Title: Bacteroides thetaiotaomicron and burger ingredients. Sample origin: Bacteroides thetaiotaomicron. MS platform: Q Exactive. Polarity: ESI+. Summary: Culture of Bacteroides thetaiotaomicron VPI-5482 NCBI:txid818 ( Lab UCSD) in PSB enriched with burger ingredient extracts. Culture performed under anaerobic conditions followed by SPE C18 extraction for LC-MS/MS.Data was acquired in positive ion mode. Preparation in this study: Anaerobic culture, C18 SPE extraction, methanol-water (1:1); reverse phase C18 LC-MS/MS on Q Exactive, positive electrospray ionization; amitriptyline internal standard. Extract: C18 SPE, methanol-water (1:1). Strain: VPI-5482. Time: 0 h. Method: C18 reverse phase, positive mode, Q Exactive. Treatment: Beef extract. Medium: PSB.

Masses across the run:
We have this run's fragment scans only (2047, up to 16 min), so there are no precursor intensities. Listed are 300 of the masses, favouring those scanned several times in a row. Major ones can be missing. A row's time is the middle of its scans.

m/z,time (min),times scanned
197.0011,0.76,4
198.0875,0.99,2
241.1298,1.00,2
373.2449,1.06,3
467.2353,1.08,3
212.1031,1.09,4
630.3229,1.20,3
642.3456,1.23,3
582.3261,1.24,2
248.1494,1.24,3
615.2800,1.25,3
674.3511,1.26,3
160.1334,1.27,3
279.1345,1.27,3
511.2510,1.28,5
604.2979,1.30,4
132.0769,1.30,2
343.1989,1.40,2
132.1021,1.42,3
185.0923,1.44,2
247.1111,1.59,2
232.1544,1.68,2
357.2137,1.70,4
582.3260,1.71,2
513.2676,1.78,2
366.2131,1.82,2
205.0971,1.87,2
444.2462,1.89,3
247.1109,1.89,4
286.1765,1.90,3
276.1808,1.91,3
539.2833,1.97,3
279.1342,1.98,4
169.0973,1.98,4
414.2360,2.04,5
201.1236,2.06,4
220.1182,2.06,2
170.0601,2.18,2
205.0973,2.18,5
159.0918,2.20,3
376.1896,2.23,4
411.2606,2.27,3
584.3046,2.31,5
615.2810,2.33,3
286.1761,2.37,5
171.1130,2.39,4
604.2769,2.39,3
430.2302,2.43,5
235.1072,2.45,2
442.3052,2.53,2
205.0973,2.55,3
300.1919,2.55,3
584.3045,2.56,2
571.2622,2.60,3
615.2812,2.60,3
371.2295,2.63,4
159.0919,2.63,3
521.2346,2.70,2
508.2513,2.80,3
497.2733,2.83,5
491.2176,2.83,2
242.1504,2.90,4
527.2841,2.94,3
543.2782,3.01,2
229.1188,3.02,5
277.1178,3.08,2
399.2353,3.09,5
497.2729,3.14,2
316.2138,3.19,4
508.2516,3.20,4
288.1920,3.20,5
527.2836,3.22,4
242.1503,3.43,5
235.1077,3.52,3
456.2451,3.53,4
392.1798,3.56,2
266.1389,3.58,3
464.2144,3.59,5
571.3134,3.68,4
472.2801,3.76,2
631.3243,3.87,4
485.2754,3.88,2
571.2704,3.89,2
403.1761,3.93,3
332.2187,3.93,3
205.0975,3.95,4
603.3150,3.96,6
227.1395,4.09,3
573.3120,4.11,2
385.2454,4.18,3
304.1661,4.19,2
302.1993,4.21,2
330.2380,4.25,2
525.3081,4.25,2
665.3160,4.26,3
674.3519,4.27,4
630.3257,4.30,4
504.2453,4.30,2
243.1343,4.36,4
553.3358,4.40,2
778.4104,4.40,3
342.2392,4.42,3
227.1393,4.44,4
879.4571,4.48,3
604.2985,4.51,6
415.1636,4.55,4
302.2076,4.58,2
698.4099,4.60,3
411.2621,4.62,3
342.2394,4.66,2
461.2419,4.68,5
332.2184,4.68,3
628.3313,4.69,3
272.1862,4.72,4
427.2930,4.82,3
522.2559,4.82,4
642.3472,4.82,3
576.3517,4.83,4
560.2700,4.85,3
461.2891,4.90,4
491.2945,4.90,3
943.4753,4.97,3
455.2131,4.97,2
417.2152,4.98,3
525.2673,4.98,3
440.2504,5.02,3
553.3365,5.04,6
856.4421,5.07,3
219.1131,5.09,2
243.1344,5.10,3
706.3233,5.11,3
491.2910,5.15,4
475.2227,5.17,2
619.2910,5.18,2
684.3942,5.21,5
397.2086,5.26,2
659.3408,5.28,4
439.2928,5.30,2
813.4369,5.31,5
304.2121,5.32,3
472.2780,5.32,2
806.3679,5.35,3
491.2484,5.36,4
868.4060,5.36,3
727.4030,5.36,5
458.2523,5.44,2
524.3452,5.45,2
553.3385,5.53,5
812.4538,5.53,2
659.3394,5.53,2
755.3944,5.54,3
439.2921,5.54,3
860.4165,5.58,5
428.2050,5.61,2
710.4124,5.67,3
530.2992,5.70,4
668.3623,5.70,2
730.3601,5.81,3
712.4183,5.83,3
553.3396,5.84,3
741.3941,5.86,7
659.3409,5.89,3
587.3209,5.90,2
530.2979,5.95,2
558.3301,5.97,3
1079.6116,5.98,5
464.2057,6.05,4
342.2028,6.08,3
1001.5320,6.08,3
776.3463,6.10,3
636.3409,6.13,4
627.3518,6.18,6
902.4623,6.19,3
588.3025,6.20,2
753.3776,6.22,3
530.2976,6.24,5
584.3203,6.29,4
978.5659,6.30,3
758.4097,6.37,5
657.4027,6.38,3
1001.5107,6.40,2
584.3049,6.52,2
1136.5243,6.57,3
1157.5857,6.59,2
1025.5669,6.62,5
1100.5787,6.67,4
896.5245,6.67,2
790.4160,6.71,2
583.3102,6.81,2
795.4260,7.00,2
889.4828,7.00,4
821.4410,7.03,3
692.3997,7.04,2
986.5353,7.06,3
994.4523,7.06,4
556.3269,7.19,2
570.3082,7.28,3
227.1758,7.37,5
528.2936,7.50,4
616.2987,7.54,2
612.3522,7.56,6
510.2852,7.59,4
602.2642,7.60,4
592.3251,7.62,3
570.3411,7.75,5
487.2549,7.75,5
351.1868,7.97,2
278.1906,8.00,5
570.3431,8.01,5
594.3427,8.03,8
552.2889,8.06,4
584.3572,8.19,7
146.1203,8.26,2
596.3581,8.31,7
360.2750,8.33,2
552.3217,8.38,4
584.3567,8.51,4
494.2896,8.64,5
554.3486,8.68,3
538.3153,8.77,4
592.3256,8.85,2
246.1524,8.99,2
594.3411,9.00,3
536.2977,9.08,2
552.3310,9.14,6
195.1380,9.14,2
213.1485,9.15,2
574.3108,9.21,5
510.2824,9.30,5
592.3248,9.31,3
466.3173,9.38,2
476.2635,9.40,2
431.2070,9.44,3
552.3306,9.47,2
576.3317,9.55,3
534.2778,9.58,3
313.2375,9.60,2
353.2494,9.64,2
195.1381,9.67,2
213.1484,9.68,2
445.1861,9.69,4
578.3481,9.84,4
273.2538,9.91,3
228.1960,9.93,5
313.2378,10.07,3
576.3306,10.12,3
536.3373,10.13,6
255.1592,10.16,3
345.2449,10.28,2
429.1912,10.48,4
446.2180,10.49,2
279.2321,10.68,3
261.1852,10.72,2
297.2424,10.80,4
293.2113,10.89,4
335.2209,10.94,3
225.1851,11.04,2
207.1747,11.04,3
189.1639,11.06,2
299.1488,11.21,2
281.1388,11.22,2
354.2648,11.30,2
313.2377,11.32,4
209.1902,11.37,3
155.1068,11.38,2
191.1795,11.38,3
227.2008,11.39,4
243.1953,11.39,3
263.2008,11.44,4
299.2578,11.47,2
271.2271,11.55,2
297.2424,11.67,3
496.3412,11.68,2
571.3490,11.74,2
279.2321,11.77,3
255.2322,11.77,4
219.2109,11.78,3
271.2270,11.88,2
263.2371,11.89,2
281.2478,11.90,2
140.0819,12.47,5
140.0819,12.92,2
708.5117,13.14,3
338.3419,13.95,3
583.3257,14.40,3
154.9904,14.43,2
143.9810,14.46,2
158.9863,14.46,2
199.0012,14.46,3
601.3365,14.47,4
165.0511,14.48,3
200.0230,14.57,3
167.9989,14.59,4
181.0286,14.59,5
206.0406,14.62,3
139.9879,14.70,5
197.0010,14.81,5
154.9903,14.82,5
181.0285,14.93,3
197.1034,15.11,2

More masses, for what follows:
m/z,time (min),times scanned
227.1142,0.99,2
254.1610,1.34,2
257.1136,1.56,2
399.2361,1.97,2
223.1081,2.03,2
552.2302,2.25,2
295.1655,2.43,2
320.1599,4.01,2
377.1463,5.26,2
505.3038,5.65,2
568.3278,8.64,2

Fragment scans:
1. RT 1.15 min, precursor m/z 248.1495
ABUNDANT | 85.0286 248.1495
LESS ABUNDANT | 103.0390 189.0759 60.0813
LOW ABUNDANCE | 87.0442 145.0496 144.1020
Assigned ions: 189.0759 C8H13O5+, 103.0390 C4H7O3+, 85.0286 C4H5O2+. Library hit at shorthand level: CAR 4:0;O | C11H21NO5 | [M+H]+. The places of the oxygens and of any double bond are not determined. Compound class: acylcarnitine.

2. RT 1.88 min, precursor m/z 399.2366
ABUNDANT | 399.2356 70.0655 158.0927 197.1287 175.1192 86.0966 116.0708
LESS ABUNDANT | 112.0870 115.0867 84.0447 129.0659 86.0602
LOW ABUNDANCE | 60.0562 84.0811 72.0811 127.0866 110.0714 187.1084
Assigned product ions: 197.1287 C10H17N2O2+, 175.1192 C6H15N4O2+, 158.0927 C6H12N3O2+, 116.0708 C5H10NO2+, 86.0966 C5H12N+, 70.0655 C4H8N+. Level 2: Pyroglutamylisoleucylarginine | C17H30N6O5 | [M+H]+ | CCC(C)C(NC(=O)C1CCC(=O)N1)C(=O)NC(CCCN=C(N)N)C(=O)O Isomers are not excluded.

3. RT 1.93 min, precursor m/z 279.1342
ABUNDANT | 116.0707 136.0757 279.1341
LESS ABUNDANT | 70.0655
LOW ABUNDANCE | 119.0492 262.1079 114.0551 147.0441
Fragment formulas: 136.0757 C8H10NO+, 116.0707 C5H10NO2+. [M+H]+ of tyrosyl-proline (C14H18N2O4); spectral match. NC(Cc1ccc(O)cc1)C(=O)N1CCCC1C(=O)O. Compound class: Organic acids and derivatives / Carboxylic acids and derivatives.

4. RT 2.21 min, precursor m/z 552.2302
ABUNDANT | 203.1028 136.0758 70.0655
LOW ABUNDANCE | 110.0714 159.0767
Assigned ions: 203.1028 C8H15N2O4+, 136.0758 C8H10NO+. Tentatively CC(NC(=O)C(N)CC(=O)O)C(=O)NC(Cc1ccc(O)cc1)C(=O)N1CCCC1C(=O)NC(CO)C(=O)O or a related isomer (C24H33N5O10, [M+H]+). Likely class: Polypeptides.
Chance of each structure for C24H33N5O10 [M+H]+: CC(NC(=O)C(N)CC(=O)O)C(=O)NC(Cc1ccc(O)cc1)C(=O)N1CCCC1C(=O)NC(CO)C(=O)O (0.24) | NCC(=O)NC(CCC(=O)O)C(=O)NC(Cc1ccc(O)cc1)C(=O)N1CCCC1C(=O)NC(CO)C(=O)O (in silico) (0.03) | other (0.73)

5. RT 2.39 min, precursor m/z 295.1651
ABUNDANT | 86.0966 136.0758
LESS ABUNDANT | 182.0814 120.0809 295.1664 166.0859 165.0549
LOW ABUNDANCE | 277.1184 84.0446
Characteristic ions: 136.0758 tyrosine immonium, 86.0966 leucine/isoleucine immonium. Ile-Tyr, C15H22N2O4, [M+H]+, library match (level 2). SMILES O=C(O)C(Cc1ccc(O)cc1)NC(=O)C(N)C(C)CC Stereochemistry is not determined.

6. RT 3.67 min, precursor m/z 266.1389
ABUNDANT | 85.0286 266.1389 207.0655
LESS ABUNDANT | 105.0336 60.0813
Fragments: 207.0655 C11H11O4+, 105.0336 C7H5O+, 85.0286 C4H5O2+. Level 2: Benzoyl-carnitine | C14H20NO4 | [M]+ | C[N+](C)(C)CC(CC(=O)O)OC(=O)c1ccccc1 Regioisomers cannot be ruled out by MS2. Compound class: Benzene and substituted derivatives.

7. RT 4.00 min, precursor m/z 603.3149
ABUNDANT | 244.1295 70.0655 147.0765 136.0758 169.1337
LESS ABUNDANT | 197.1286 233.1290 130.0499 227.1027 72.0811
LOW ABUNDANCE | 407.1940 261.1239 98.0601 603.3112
Peaks explained: 244.1295 C10H18N3O4+, 70.0655 C4H8N+. [M+H]+ of C29H42N6O8; probably CC(C)C(N)C(=O)N1CCCC1C(=O)NC(Cc1ccc(O)cc1)C(=O)N1CCCC1C(=O)NC(CCC(N)=O)C(=O)O or a near isomer.

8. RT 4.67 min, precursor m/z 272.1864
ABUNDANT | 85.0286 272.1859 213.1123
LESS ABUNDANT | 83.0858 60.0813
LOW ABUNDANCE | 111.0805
Fragment formulas: 213.1123 C11H17O4+, 85.0286 C4H5O2+, 83.0858 C6H11+, 60.0813 C3H10N+. [M+H]+ of CAR 7:1, C14H25NO4 (rule-based lipid annotation). Double-bond position and branching are not determined.

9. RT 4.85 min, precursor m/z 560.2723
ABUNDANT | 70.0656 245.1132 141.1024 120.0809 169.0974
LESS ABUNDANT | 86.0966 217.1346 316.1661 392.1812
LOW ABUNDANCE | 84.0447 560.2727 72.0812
Fragment formulas: 245.1132 C10H17N2O5+, 169.0974 C8H13N2O2+, 141.1024 C7H13N2O+, 120.0809 C8H10N+, 86.0966 C5H12N+, 70.0656 C4H8N+. [M+H]+ of C27H37N5O8; probably CC(N)C(=O)N1CCCC1C(=O)NC(Cc1ccccc1)C(=O)N1CCCC1C(=O)NC(CCC(=O)O)C(=O)O or a near isomer.

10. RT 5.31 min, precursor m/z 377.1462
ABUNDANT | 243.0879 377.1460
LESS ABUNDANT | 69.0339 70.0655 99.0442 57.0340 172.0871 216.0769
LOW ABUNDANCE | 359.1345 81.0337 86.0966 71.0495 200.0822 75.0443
Assigned ions: 243.0879 C12H11N4O2+, 216.0769 C11H10N3O2+, 172.0871 C10H10N3+, 99.0442 C5H7O2+, 69.0339 C4H5O+, 57.0340 C3H5O+. Riboflavin, C17H20N4O6, [M+H]+, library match (level 2). SMILES Cc1cc2nc3c(O)nc(=O)nc-3n(CC(O)C(O)C(O)CO)c2cc1C

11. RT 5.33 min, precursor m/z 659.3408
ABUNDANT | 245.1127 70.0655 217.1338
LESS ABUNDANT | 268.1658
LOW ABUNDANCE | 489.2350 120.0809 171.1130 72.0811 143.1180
Fragment formulas: 489.2350 C24H33N4O7+, 268.1658 C13H22N3O3+, 245.1127 C10H17N2O5+, 217.1338 C13H17N2O+, 120.0809 C8H10N+, 70.0655 C4H8N+. [M+H]+ of C32H46N6O9; probably CC(NC(=O)C(N)C(C)C)C(=O)N1CCCC1C(=O)NC(Cc1ccccc1)C(=O)N1CCCC1C(=O)NC(CCC(=O)O)C(=O)O or a near isomer. Likely class: Carboxylic acids and derivatives.

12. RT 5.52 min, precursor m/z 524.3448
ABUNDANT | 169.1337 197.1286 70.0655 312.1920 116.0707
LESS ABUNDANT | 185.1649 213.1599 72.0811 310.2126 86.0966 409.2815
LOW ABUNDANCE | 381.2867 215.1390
Fragments: 197.1286 C10H17N2O2+, 169.1337 C9H17N2O+. Tentatively CC(C)CC(NC(=O)C(N)C(C)C)C(=O)N1CCCC1C(=O)NC(C(=O)N1CCCC1C(=O)O)C(C)C or a related isomer (C26H45N5O6, [M+H]+). Likely class: Polypeptides.

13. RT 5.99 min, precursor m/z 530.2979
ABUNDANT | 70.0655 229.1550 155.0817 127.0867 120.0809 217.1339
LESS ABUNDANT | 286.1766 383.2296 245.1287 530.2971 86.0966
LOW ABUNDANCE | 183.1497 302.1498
Assigned ions: 229.1550 C11H21N2O3+, 217.1339 C13H17N2O+, 155.0817 C7H11N2O2+, 127.0867 C6H11N2O+, 120.0809 C8H10N+, 70.0655 C4H8N+. Tentatively CCC(C)C(NC(=O)C1CCCN1C(=O)CNC(=O)C1CCCN1C(=O)C(N)Cc1ccccc1)C(=O)O or a related isomer (C27H39N5O6, [M+H]+). Likely class: Polypeptides.
Chance of each structure for C27H39N5O6 [M+H]+: CCC(C)C(NC(=O)C1CCCN1C(=O)CNC(=O)C1CCCN1C(=O)C(N)Cc1ccccc1)C(=O)O (0.40) | CC(C)CC(NC(=O)C1CCCN1C(=O)CNC(=O)C1CCCN1C(=O)C(N)Cc1ccccc1)C(=O)O (in silico) (0.04) | other (0.56)

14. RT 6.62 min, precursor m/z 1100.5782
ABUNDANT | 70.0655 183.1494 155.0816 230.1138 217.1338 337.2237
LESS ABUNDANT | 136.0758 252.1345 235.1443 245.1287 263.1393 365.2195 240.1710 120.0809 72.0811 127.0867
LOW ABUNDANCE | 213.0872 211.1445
Fragments: 183.1494 C10H19N2O+, 70.0655 C4H8N+. Tentatively CCC(C)C(NC(=O)C1CCCN1C(=O)CNC(=O)C1CCCN1C(=O)C(Cc1ccccc1)NC(=O)C1CCCN1C(=O)C(Cc1ccc(O)cc1)NC(=O)C(N)C(C)C)C(=O)N1CCCC1C(=O)NC(CC(N)=O)C(=O)O or a related isomer (C55H77N11O13, [M+H]+). Likely class: Carboxylic acids and derivatives.

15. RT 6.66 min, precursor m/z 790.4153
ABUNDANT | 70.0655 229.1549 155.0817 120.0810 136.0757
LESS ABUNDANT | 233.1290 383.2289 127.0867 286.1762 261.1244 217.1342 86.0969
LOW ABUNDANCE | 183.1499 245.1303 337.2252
Fragments: 229.1549 C11H21N2O3+, 70.0655 C4H8N+. Tentatively CCC(C)C(NC(=O)C1CCCN1C(=O)CNC(=O)C1CCCN1C(=O)C(Cc1ccccc1)NC(=O)C1CCCN1C(=O)C(N)Cc1ccc(O)cc1)C(=O)O or a related isomer (C41H55N7O9, [M+H]+).

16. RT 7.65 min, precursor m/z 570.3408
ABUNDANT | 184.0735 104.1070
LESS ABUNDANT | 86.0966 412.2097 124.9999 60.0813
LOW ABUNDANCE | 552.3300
Peaks explained: 184.0735 C5H15NO4P+, 104.1070 C5H14NO+, 86.0966 C5H12N+. A weak lead: LPC 18:1;O3, C26H52NO10P, [M+H]+.

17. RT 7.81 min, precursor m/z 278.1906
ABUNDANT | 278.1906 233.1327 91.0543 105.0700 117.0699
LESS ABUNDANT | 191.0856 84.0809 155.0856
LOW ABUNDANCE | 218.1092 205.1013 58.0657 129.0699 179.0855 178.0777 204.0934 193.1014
Peaks explained: 233.1327 C18H17+, 91.0543 C7H7+. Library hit: Amitriptyline; C20H23N; [M+H]+; CN(C)CCC=C1c2ccccc2CCc2ccccc21. Regioisomers cannot be ruled out by MS2. Belongs to Benzenoids / Dibenzocycloheptenes.

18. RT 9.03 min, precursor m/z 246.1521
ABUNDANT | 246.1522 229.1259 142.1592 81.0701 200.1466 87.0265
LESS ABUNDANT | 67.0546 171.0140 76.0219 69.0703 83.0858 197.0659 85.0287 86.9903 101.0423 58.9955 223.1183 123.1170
Fragment formulas: 229.1259 C12H21O2S+, 200.1466 C11H22NS+, 142.1592 C9H20N+, 81.0701 C6H9+. [M+H]+ of C12H23NO2S; best candidate, uncertain: 2-octyl-1,3-thiazolidine-4-carboxylic acid, CCCCCCCCC1NC(C(=O)O)CS1.
Chance of each structure for C12H23NO2S [M+H]+: 2-octyl-1,3-thiazolidine-4-carboxylic acid, CCCCCCCCC1NC(C(=O)O)CS1 (0.70) | other (0.30)

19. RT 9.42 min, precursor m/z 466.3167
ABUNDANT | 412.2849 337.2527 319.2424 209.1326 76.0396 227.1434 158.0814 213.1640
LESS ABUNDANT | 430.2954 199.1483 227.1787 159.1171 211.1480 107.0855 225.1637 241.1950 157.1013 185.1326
Assigned product ions: 412.2849 C26H38NO3+, 337.2527 C24H33O+. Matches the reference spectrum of glycocholic acid. Formula C26H43NO6, ion [M+H]+, structure CC(CCC(O)=NCC(=O)O)C1CCC2C3C(O)CC4CC(O)CCC4(C)C3CC(O)C12C.

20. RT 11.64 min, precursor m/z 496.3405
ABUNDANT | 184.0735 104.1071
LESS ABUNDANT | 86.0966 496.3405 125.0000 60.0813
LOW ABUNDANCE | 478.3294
Assigned ions: 184.0735 C5H15NO4P+, 104.1071 C5H14NO+. LPC 16:0, C24H50NO7P, [M+H]+; lysophosphatidylcholine by its class-specific fragments. The spectrum gives chain length, not branching or attachment site.

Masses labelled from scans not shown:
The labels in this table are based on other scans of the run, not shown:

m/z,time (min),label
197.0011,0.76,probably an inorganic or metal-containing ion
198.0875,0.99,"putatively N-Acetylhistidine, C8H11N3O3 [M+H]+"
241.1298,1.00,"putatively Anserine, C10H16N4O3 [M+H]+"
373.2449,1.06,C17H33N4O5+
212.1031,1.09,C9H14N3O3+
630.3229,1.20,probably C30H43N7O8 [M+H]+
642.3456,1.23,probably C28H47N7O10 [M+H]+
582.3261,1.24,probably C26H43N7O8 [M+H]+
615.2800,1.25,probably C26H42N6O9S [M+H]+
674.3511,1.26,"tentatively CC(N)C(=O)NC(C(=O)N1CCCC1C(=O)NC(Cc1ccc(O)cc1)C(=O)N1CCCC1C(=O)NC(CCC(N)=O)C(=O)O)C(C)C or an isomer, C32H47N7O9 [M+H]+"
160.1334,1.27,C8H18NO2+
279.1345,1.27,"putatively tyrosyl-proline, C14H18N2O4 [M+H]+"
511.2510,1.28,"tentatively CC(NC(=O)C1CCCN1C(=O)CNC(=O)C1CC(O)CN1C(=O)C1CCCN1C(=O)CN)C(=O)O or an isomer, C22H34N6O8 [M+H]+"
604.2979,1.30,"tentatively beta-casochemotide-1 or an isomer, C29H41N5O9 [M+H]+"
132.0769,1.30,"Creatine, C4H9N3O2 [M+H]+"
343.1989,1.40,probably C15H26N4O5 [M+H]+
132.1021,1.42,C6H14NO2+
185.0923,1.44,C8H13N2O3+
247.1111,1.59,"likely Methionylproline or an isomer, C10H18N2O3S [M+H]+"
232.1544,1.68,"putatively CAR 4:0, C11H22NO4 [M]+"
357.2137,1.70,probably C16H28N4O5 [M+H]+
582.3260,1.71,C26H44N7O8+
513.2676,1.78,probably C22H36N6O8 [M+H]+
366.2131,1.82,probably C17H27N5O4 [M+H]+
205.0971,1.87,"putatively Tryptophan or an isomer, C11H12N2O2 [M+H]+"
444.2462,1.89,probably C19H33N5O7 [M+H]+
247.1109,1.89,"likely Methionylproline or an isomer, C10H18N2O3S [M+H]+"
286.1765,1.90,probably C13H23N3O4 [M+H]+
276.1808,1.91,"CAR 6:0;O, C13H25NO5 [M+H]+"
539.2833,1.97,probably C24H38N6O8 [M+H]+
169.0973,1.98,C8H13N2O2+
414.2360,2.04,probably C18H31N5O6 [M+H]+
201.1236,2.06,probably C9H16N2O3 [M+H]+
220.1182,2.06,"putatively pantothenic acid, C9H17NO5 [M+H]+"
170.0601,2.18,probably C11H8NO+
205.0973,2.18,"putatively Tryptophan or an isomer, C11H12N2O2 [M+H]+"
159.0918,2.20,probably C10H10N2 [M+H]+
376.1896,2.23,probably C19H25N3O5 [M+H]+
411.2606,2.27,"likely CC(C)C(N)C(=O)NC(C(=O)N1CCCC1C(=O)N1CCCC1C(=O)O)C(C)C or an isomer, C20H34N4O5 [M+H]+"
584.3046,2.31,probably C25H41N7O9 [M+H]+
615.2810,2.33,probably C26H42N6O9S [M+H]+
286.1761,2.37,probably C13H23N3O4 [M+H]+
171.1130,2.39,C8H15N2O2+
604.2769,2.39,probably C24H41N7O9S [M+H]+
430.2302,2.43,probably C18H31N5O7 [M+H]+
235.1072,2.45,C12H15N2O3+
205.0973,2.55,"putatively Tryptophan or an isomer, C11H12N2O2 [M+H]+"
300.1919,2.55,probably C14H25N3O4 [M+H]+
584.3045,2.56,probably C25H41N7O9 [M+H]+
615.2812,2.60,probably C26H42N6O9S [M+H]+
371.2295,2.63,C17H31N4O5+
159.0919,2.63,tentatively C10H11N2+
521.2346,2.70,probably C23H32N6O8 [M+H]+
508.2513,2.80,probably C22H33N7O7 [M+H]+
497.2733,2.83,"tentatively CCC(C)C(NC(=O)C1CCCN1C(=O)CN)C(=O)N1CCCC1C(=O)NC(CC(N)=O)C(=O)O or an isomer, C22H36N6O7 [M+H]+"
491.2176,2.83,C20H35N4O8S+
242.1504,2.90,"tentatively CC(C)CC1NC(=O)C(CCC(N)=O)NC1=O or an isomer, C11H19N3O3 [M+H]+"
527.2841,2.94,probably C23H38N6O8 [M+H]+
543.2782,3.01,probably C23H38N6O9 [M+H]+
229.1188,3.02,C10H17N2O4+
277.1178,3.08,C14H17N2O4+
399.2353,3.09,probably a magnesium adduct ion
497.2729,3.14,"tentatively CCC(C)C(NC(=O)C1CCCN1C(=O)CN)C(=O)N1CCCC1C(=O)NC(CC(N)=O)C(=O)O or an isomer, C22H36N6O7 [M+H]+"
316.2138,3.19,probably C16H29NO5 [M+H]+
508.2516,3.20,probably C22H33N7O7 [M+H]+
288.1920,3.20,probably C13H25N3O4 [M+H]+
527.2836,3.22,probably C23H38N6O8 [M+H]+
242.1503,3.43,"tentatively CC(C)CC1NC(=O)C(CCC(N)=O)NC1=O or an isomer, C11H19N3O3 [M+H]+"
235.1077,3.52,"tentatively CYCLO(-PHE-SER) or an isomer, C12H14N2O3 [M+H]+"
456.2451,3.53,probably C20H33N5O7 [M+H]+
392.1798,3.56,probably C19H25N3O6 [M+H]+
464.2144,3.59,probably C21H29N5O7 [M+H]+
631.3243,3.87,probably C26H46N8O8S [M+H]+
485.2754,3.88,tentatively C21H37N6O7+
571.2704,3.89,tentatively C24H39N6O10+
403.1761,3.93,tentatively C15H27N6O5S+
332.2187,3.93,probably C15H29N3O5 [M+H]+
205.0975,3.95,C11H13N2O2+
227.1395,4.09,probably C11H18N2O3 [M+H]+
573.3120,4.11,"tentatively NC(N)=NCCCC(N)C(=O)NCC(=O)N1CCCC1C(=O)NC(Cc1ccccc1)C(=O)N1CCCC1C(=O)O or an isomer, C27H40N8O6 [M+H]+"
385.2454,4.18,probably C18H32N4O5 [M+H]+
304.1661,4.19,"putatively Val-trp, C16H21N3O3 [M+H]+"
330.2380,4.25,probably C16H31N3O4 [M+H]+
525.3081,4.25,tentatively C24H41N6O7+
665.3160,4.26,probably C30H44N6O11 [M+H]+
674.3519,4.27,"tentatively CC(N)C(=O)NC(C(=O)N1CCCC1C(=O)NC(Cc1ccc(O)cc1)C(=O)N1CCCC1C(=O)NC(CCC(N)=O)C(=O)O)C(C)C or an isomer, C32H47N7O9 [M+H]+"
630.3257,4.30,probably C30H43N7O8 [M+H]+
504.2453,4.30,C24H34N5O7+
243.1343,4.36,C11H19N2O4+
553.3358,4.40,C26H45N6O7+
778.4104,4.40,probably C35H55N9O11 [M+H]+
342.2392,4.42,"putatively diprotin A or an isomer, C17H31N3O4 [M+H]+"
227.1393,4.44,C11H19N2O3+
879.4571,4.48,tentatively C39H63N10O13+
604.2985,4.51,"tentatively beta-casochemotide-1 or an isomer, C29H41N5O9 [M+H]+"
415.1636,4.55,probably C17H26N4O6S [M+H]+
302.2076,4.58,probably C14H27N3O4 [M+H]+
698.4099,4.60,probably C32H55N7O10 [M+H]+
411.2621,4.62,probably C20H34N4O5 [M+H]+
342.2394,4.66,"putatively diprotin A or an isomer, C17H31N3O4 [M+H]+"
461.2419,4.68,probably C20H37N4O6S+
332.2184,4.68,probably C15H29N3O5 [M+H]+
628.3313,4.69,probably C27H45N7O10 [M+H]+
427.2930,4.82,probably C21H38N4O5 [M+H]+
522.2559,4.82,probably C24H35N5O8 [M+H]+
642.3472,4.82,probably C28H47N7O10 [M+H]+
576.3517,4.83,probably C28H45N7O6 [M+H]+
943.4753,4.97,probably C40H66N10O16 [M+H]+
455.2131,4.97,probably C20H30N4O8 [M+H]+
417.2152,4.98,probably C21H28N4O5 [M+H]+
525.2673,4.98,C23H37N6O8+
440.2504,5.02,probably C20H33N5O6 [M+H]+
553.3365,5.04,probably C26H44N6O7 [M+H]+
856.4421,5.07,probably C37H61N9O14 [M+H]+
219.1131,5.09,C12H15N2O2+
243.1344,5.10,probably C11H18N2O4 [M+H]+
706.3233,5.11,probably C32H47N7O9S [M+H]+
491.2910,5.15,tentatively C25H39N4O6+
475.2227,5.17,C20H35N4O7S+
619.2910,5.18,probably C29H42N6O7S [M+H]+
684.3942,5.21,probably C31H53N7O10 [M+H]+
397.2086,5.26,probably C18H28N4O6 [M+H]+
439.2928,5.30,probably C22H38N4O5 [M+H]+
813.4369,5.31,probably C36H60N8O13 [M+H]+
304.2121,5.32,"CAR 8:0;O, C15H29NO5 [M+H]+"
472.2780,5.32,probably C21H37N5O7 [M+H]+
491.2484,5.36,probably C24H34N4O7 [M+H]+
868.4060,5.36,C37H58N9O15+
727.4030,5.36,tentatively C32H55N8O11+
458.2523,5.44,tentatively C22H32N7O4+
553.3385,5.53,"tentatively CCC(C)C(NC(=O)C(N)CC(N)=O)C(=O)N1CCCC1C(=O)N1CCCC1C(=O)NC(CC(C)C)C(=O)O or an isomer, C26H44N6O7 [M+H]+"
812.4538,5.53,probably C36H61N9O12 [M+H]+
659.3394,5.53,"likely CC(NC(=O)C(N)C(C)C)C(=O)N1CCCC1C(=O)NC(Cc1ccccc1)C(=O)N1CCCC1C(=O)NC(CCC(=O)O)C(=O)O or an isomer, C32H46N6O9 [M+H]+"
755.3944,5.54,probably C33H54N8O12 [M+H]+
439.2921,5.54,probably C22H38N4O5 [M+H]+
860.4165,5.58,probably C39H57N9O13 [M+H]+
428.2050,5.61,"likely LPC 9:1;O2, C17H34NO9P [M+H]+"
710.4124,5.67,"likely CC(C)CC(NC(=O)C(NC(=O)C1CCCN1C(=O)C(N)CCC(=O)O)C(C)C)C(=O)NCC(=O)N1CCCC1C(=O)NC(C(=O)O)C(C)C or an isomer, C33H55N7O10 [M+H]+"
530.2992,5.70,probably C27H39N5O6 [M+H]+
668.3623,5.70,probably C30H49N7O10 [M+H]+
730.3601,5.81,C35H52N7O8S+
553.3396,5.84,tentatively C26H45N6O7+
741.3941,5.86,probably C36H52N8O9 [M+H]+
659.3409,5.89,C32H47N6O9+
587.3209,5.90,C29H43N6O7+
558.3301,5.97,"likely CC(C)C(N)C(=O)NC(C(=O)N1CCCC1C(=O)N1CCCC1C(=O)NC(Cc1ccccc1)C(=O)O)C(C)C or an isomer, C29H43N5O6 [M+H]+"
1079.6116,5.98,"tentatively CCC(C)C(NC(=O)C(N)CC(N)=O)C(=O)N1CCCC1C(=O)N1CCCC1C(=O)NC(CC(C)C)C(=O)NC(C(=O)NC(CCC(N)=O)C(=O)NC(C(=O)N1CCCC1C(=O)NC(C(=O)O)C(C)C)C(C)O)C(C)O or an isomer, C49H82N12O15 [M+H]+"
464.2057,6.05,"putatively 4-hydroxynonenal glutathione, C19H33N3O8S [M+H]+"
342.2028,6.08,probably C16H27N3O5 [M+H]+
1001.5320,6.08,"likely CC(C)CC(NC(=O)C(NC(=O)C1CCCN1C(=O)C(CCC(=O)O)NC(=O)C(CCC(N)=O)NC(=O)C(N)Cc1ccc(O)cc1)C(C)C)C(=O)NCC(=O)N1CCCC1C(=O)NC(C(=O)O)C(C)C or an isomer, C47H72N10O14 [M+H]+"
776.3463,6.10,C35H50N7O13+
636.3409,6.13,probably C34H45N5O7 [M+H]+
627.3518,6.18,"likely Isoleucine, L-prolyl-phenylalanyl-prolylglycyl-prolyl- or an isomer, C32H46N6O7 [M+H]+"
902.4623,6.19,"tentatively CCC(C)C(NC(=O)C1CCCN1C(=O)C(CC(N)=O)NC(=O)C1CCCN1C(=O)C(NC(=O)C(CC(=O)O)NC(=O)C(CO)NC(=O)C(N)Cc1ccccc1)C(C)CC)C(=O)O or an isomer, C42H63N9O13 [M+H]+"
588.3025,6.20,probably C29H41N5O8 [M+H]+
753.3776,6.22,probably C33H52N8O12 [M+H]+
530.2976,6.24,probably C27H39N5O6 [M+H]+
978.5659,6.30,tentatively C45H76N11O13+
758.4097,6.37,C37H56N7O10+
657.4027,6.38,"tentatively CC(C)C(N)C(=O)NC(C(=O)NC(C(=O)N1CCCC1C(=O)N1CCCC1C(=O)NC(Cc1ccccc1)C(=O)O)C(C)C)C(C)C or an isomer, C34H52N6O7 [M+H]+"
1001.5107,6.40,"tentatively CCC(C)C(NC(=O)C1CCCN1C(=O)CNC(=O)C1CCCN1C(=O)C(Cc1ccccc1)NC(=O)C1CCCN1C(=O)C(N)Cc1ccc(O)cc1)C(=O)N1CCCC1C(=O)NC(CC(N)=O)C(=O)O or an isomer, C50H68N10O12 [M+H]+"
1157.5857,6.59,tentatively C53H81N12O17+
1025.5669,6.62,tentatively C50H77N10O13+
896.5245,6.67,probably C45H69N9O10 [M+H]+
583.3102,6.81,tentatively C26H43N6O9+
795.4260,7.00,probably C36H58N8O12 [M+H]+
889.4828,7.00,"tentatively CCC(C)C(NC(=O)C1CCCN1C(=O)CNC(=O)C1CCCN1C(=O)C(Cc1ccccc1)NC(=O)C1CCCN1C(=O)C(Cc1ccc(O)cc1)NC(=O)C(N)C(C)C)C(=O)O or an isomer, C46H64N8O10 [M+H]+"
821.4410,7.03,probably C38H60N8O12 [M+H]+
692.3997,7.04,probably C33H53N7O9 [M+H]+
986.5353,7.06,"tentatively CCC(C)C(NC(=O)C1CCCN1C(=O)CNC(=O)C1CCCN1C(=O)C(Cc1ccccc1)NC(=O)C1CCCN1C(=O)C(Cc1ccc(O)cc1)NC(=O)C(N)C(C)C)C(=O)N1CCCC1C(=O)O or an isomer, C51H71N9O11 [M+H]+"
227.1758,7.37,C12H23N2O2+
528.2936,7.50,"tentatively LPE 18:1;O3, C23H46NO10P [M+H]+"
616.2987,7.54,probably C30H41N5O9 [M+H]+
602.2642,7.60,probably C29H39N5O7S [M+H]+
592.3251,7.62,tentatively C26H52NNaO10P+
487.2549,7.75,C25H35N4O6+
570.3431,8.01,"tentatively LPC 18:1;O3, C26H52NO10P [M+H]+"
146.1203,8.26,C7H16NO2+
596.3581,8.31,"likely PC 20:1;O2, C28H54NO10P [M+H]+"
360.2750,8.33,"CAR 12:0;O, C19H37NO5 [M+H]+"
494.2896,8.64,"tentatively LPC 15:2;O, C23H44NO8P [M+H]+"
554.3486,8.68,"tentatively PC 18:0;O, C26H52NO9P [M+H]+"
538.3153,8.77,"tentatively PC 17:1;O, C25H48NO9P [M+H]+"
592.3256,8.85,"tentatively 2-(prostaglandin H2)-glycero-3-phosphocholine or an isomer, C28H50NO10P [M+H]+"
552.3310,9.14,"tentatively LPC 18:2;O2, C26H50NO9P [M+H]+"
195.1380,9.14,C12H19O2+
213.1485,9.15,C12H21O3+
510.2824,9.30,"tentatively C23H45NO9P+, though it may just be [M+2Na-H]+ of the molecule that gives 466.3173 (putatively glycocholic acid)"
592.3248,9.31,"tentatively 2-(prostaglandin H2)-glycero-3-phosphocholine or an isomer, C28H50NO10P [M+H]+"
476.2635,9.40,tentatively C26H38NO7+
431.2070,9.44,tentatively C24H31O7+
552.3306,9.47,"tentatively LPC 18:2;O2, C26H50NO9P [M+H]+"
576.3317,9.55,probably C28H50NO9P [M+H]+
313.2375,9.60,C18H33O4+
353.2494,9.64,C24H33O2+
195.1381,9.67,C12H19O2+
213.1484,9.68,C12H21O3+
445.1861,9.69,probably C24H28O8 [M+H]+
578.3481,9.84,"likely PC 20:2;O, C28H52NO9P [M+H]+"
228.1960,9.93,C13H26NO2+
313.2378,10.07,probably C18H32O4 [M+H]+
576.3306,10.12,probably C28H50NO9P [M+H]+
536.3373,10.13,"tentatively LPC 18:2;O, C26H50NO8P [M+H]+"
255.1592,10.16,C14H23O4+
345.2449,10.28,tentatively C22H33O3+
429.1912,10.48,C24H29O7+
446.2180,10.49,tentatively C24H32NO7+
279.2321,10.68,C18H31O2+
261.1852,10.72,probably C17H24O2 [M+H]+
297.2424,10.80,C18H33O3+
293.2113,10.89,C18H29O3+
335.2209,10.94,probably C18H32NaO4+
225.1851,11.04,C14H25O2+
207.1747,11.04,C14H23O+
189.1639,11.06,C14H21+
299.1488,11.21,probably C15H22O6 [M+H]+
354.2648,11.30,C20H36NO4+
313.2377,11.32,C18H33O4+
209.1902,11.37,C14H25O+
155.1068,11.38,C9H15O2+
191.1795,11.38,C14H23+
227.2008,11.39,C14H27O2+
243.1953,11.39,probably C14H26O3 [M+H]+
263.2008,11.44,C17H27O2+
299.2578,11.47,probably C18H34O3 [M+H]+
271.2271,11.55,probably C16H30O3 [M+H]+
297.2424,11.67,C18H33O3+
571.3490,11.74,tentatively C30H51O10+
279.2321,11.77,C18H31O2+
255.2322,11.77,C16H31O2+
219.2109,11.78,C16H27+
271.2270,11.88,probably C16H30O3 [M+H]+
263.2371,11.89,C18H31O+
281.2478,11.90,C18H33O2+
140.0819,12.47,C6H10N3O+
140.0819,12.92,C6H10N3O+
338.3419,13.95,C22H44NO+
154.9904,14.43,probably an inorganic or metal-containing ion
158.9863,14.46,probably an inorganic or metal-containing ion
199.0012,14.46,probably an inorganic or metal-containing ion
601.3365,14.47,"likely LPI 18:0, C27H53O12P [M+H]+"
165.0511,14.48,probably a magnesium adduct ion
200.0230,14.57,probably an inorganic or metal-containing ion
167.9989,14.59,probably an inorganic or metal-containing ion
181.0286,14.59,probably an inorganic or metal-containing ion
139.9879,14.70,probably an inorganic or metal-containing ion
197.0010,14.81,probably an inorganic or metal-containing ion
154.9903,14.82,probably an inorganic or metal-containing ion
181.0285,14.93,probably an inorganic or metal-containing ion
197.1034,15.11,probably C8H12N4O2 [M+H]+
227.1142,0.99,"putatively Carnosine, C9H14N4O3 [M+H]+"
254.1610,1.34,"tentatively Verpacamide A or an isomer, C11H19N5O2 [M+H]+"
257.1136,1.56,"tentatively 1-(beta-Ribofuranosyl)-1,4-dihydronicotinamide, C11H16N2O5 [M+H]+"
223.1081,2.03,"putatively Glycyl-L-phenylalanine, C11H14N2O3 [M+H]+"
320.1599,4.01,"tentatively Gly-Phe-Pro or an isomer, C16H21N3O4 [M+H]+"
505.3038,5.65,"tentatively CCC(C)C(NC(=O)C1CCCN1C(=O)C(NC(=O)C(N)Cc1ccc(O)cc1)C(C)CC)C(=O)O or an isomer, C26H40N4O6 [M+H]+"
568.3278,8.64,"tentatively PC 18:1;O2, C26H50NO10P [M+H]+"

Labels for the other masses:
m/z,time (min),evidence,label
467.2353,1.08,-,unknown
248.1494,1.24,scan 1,"putatively CAR 4:0;O, C11H21NO5 [M+H]+"
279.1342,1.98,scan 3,"putatively tyrosyl-proline, C14H18N2O4 [M+H]+"
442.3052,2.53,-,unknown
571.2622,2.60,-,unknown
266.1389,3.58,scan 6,"putatively Benzoyl-carnitine, C14H20NO4 [M]+"
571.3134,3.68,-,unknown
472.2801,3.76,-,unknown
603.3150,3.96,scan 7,"likely CC(C)C(N)C(=O)N1CCCC1C(=O)NC(Cc1ccc(O)cc1)C(=O)N1CCCC1C(=O)NC(CCC(N)=O)C(=O)O or an isomer, C29H42N6O8 [M+H]+"
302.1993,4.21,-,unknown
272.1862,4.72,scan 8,"CAR 7:1, C14H25NO4 [M+H]+"
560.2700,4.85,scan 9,"likely CC(N)C(=O)N1CCCC1C(=O)NC(Cc1ccccc1)C(=O)N1CCCC1C(=O)NC(CCC(=O)O)C(=O)O or an isomer, C27H37N5O8 [M+H]+"
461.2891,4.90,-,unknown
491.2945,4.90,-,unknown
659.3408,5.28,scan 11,"likely CC(NC(=O)C(N)C(C)C)C(=O)N1CCCC1C(=O)NC(Cc1ccccc1)C(=O)N1CCCC1C(=O)NC(CCC(=O)O)C(=O)O or an isomer, C32H46N6O9 [M+H]+"
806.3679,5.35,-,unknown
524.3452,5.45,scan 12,"tentatively CC(C)CC(NC(=O)C(N)C(C)C)C(=O)N1CCCC1C(=O)NC(C(=O)N1CCCC1C(=O)O)C(C)C or an isomer, C26H45N5O6 [M+H]+"
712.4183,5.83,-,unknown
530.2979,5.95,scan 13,"tentatively CCC(C)C(NC(=O)C1CCCN1C(=O)CNC(=O)C1CCCN1C(=O)C(N)Cc1ccccc1)C(=O)O or an isomer, C27H39N5O6 [M+H]+"
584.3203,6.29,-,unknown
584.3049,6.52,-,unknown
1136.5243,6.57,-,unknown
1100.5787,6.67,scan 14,"tentatively CCC(C)C(NC(=O)C1CCCN1C(=O)CNC(=O)C1CCCN1C(=O)C(Cc1ccccc1)NC(=O)C1CCCN1C(=O)C(Cc1ccc(O)cc1)NC(=O)C(N)C(C)C)C(=O)N1CCCC1C(=O)NC(CC(N)=O)C(=O)O or an isomer, C55H77N11O13 [M+H]+"
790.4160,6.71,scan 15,"tentatively CCC(C)C(NC(=O)C1CCCN1C(=O)CNC(=O)C1CCCN1C(=O)C(Cc1ccccc1)NC(=O)C1CCCN1C(=O)C(N)Cc1ccc(O)cc1)C(=O)O or an isomer, C41H55N7O9 [M+H]+"
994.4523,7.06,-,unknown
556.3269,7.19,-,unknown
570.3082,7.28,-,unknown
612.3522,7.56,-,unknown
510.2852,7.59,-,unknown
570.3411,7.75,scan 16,"tentatively LPC 18:1;O3, C26H52NO10P [M+H]+"
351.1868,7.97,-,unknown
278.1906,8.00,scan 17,"putatively Amitriptyline, C20H23N [M+H]+"
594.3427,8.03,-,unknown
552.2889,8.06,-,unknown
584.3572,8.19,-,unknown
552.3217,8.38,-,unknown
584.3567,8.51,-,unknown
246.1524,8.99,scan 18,"tentatively 2-octyl-1,3-thiazolidine-4-carboxylic acid, C12H23NO2S [M+H]+"
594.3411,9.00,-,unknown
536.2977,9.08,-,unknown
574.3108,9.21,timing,probably [M+Na]+ of the molecule that gives 552.3310 (tentatively LPC 18:2;O2)
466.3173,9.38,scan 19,"putatively glycocholic acid, C26H43NO6 [M+H]+"
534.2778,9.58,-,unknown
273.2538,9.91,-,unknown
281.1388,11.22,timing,probably [M+H-H2O]+ of the molecule that gives 299.1488 (C15H22O6)
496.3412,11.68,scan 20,"LPC 16:0, C24H50NO7P [M+H]+"
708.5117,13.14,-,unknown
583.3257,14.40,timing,probably [M+H-H2O]+ of the molecule that gives 601.3365 (likely LPI 18:0)
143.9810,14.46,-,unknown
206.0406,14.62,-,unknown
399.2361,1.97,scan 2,"putatively Pyroglutamylisoleucylarginine or an isomer, C17H30N6O5 [M+H]+"
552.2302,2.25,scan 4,"tentatively CC(NC(=O)C(N)CC(=O)O)C(=O)NC(Cc1ccc(O)cc1)C(=O)N1CCCC1C(=O)NC(CO)C(=O)O or an isomer, C24H33N5O10 [M+H]+"
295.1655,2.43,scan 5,"putatively Ile-Tyr or an isomer, C15H22N2O4 [M+H]+"
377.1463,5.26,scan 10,"putatively Riboflavin, C17H20N4O6 [M+H]+"

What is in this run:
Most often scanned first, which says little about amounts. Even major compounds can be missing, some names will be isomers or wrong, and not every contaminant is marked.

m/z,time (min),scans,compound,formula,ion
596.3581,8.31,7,likely PC 20:1;O2,C28H54NO10P,[M+H]+
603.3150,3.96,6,likely CC(C)C(N)C(=O)N1CCCC1C(=O)NC(Cc1ccc(O)cc1)C(=O)N1CCCC1C(=O)NC(CCC(N)=O)C(=O)O or an isomer,C29H42N6O8,[M+H]+
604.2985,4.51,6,tentatively beta-casochemotide-1 or an isomer,C29H41N5O9,[M+H]+
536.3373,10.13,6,tentatively LPC 18:2;O,C26H50NO8P,[M+H]+
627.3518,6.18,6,"likely Isoleucine, L-prolyl-phenylalanyl-prolylglycyl-prolyl- or an isomer",C32H46N6O7,[M+H]+
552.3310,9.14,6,tentatively LPC 18:2;O2,C26H50NO9P,[M+H]+
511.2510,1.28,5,tentatively CC(NC(=O)C1CCCN1C(=O)CNC(=O)C1CC(O)CN1C(=O)C1CCCN1C(=O)CN)C(=O)O or an isomer,C22H34N6O8,[M+H]+
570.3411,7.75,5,tentatively LPC 18:1;O3,C26H52NO10P,[M+H]+
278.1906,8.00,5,putatively Amitriptyline,C20H23N,[M+H]+
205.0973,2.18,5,putatively Tryptophan or an isomer,C11H12N2O2,[M+H]+
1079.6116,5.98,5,tentatively CCC(C)C(NC(=O)C(N)CC(N)=O)C(=O)N1CCCC1C(=O)N1CCCC1C(=O)NC(CC(C)C)C(=O)NC(C(=O)NC(CCC(N)=O)C(=O)NC(C(=O)N1CCCC1C(=O)NC(C(=O)O)C(C)C)C(C)O)C(C)O or an isomer,C49H82N12O15,[M+H]+
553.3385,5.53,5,tentatively CCC(C)C(NC(=O)C(N)CC(N)=O)C(=O)N1CCCC1C(=O)N1CCCC1C(=O)NC(CC(C)C)C(=O)O or an isomer,C26H44N6O7,[M+H]+
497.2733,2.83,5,tentatively CCC(C)C(NC(=O)C1CCCN1C(=O)CN)C(=O)N1CCCC1C(=O)NC(CC(N)=O)C(=O)O or an isomer,C22H36N6O7,[M+H]+
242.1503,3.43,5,tentatively CC(C)CC1NC(=O)C(CCC(N)=O)NC1=O or an isomer,C11H19N3O3,[M+H]+
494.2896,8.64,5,tentatively LPC 15:2;O,C23H44NO8P,[M+H]+
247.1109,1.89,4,likely Methionylproline or an isomer,C10H18N2O3S,[M+H]+
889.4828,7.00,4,tentatively CCC(C)C(NC(=O)C1CCCN1C(=O)CNC(=O)C1CCCN1C(=O)C(Cc1ccccc1)NC(=O)C1CCCN1C(=O)C(Cc1ccc(O)cc1)NC(=O)C(N)C(C)C)C(=O)O or an isomer,C46H64N8O10,[M+H]+
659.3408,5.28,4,likely CC(NC(=O)C(N)C(C)C)C(=O)N1CCCC1C(=O)NC(Cc1ccccc1)C(=O)N1CCCC1C(=O)NC(CCC(=O)O)C(=O)O or an isomer,C32H46N6O9,[M+H]+
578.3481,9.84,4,likely PC 20:2;O,C28H52NO9P,[M+H]+
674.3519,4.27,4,tentatively CC(N)C(=O)NC(C(=O)N1CCCC1C(=O)NC(Cc1ccc(O)cc1)C(=O)N1CCCC1C(=O)NC(CCC(N)=O)C(=O)O)C(C)C or an isomer,C32H47N7O9,[M+H]+
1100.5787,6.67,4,tentatively CCC(C)C(NC(=O)C1CCCN1C(=O)CNC(=O)C1CCCN1C(=O)C(Cc1ccccc1)NC(=O)C1CCCN1C(=O)C(Cc1ccc(O)cc1)NC(=O)C(N)C(C)C)C(=O)N1CCCC1C(=O)NC(CC(N)=O)C(=O)O or an isomer,C55H77N11O13,[M+H]+
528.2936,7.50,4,tentatively LPE 18:1;O3,C23H46NO10P,[M+H]+
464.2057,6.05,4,putatively 4-hydroxynonenal glutathione,C19H33N3O8S,[M+H]+
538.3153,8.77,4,tentatively PC 17:1;O,C25H48NO9P,[M+H]+
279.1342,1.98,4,putatively tyrosyl-proline,C14H18N2O4,[M+H]+
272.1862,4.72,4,CAR 7:1,C14H25NO4,[M+H]+
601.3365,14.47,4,likely LPI 18:0,C27H53O12P,[M+H]+
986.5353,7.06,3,tentatively CCC(C)C(NC(=O)C1CCCN1C(=O)CNC(=O)C1CCCN1C(=O)C(Cc1ccccc1)NC(=O)C1CCCN1C(=O)C(Cc1ccc(O)cc1)NC(=O)C(N)C(C)C)C(=O)N1CCCC1C(=O)O or an isomer,C51H71N9O11,[M+H]+
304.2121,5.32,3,CAR 8:0;O,C15H29NO5,[M+H]+
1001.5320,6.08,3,likely CC(C)CC(NC(=O)C(NC(=O)C1CCCN1C(=O)C(CCC(=O)O)NC(=O)C(CCC(N)=O)NC(=O)C(N)Cc1ccc(O)cc1)C(C)C)C(=O)NCC(=O)N1CCCC1C(=O)NC(C(=O)O)C(C)C or an isomer,C47H72N10O14,[M+H]+
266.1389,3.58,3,putatively Benzoyl-carnitine,C14H20NO4,[M]+
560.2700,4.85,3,likely CC(N)C(=O)N1CCCC1C(=O)NC(Cc1ccccc1)C(=O)N1CCCC1C(=O)NC(CCC(=O)O)C(=O)O or an isomer,C27H37N5O8,[M+H]+
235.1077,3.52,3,tentatively CYCLO(-PHE-SER) or an isomer,C12H14N2O3,[M+H]+
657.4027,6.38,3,tentatively CC(C)C(N)C(=O)NC(C(=O)NC(C(=O)N1CCCC1C(=O)N1CCCC1C(=O)NC(Cc1ccccc1)C(=O)O)C(C)C)C(C)C or an isomer,C34H52N6O7,[M+H]+
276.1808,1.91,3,CAR 6:0;O,C13H25NO5,[M+H]+
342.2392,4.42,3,putatively diprotin A or an isomer,C17H31N3O4,[M+H]+
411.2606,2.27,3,likely CC(C)C(N)C(=O)NC(C(=O)N1CCCC1C(=O)N1CCCC1C(=O)O)C(C)C or an isomer,C20H34N4O5,[M+H]+
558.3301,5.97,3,likely CC(C)C(N)C(=O)NC(C(=O)N1CCCC1C(=O)N1CCCC1C(=O)NC(Cc1ccccc1)C(=O)O)C(C)C or an isomer,C29H43N5O6,[M+H]+
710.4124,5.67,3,likely CC(C)CC(NC(=O)C(NC(=O)C1CCCN1C(=O)C(N)CCC(=O)O)C(C)C)C(=O)NCC(=O)N1CCCC1C(=O)NC(C(=O)O)C(C)C or an isomer,C33H55N7O10,[M+H]+
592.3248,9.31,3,tentatively 2-(prostaglandin H2)-glycero-3-phosphocholine or an isomer,C28H50NO10P,[M+H]+
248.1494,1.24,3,putatively CAR 4:0;O,C11H21NO5,[M+H]+
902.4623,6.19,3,tentatively CCC(C)C(NC(=O)C1CCCN1C(=O)C(CC(N)=O)NC(=O)C1CCCN1C(=O)C(NC(=O)C(CC(=O)O)NC(=O)C(CO)NC(=O)C(N)Cc1ccccc1)C(C)CC)C(=O)O or an isomer,C42H63N9O13,[M+H]+
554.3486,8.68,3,tentatively PC 18:0;O,C26H52NO9P,[M+H]+
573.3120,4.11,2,tentatively NC(N)=NCCCC(N)C(=O)NCC(=O)N1CCCC1C(=O)NC(Cc1ccccc1)C(=O)N1CCCC1C(=O)O or an isomer,C27H40N8O6,[M+H]+
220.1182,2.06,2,putatively pantothenic acid,C9H17NO5,[M+H]+
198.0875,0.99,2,putatively N-Acetylhistidine,C8H11N3O3,[M+H]+
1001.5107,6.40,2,tentatively CCC(C)C(NC(=O)C1CCCN1C(=O)CNC(=O)C1CCCN1C(=O)C(Cc1ccccc1)NC(=O)C1CCCN1C(=O)C(N)Cc1ccc(O)cc1)C(=O)N1CCCC1C(=O)NC(CC(N)=O)C(=O)O or an isomer,C50H68N10O12,[M+H]+
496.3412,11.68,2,LPC 16:0,C24H50NO7P,[M+H]+
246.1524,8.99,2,"tentatively 2-octyl-1,3-thiazolidine-4-carboxylic acid",C12H23NO2S,[M+H]+
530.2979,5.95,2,tentatively CCC(C)C(NC(=O)C1CCCN1C(=O)CNC(=O)C1CCCN1C(=O)C(N)Cc1ccccc1)C(=O)O or an isomer,C27H39N5O6,[M+H]+
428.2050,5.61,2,likely LPC 9:1;O2,C17H34NO9P,[M+H]+
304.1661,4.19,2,putatively Val-trp,C16H21N3O3,[M+H]+
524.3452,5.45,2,tentatively CC(C)CC(NC(=O)C(N)C(C)C)C(=O)N1CCCC1C(=O)NC(C(=O)N1CCCC1C(=O)O)C(C)C or an isomer,C26H45N5O6,[M+H]+
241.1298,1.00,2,putatively Anserine,C10H16N4O3,[M+H]+
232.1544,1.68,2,putatively CAR 4:0,C11H22NO4,[M]+
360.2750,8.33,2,CAR 12:0;O,C19H37NO5,[M+H]+
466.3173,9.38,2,putatively glycocholic acid,C26H43NO6,[M+H]+
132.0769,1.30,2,Creatine,C4H9N3O2,[M+H]+
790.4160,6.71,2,tentatively CCC(C)C(NC(=O)C1CCCN1C(=O)CNC(=O)C1CCCN1C(=O)C(Cc1ccccc1)NC(=O)C1CCCN1C(=O)C(N)Cc1ccc(O)cc1)C(=O)O or an isomer,C41H55N7O9,[M+H]+
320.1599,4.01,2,tentatively Gly-Phe-Pro or an isomer,C16H21N3O4,[M+H]+
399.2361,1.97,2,putatively Pyroglutamylisoleucylarginine or an isomer,C17H30N6O5,[M+H]+
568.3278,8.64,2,tentatively PC 18:1;O2,C26H50NO10P,[M+H]+
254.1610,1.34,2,tentatively Verpacamide A or an isomer,C11H19N5O2,[M+H]+
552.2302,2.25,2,tentatively CC(NC(=O)C(N)CC(=O)O)C(=O)NC(Cc1ccc(O)cc1)C(=O)N1CCCC1C(=O)NC(CO)C(=O)O or an isomer,C24H33N5O10,[M+H]+
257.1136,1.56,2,"tentatively 1-(beta-Ribofuranosyl)-1,4-dihydronicotinamide",C11H16N2O5,[M+H]+
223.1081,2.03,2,putatively Glycyl-L-phenylalanine,C11H14N2O3,[M+H]+
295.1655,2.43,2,putatively Ile-Tyr or an isomer,C15H22N2O4,[M+H]+
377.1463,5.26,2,putatively Riboflavin,C17H20N4O6,[M+H]+
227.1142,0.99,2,putatively Carnosine,C9H14N4O3,[M+H]+
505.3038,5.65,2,tentatively CCC(C)C(NC(=O)C1CCCN1C(=O)C(NC(=O)C(N)Cc1ccc(O)cc1)C(C)CC)C(=O)O or an isomer,C26H40N4O6,[M+H]+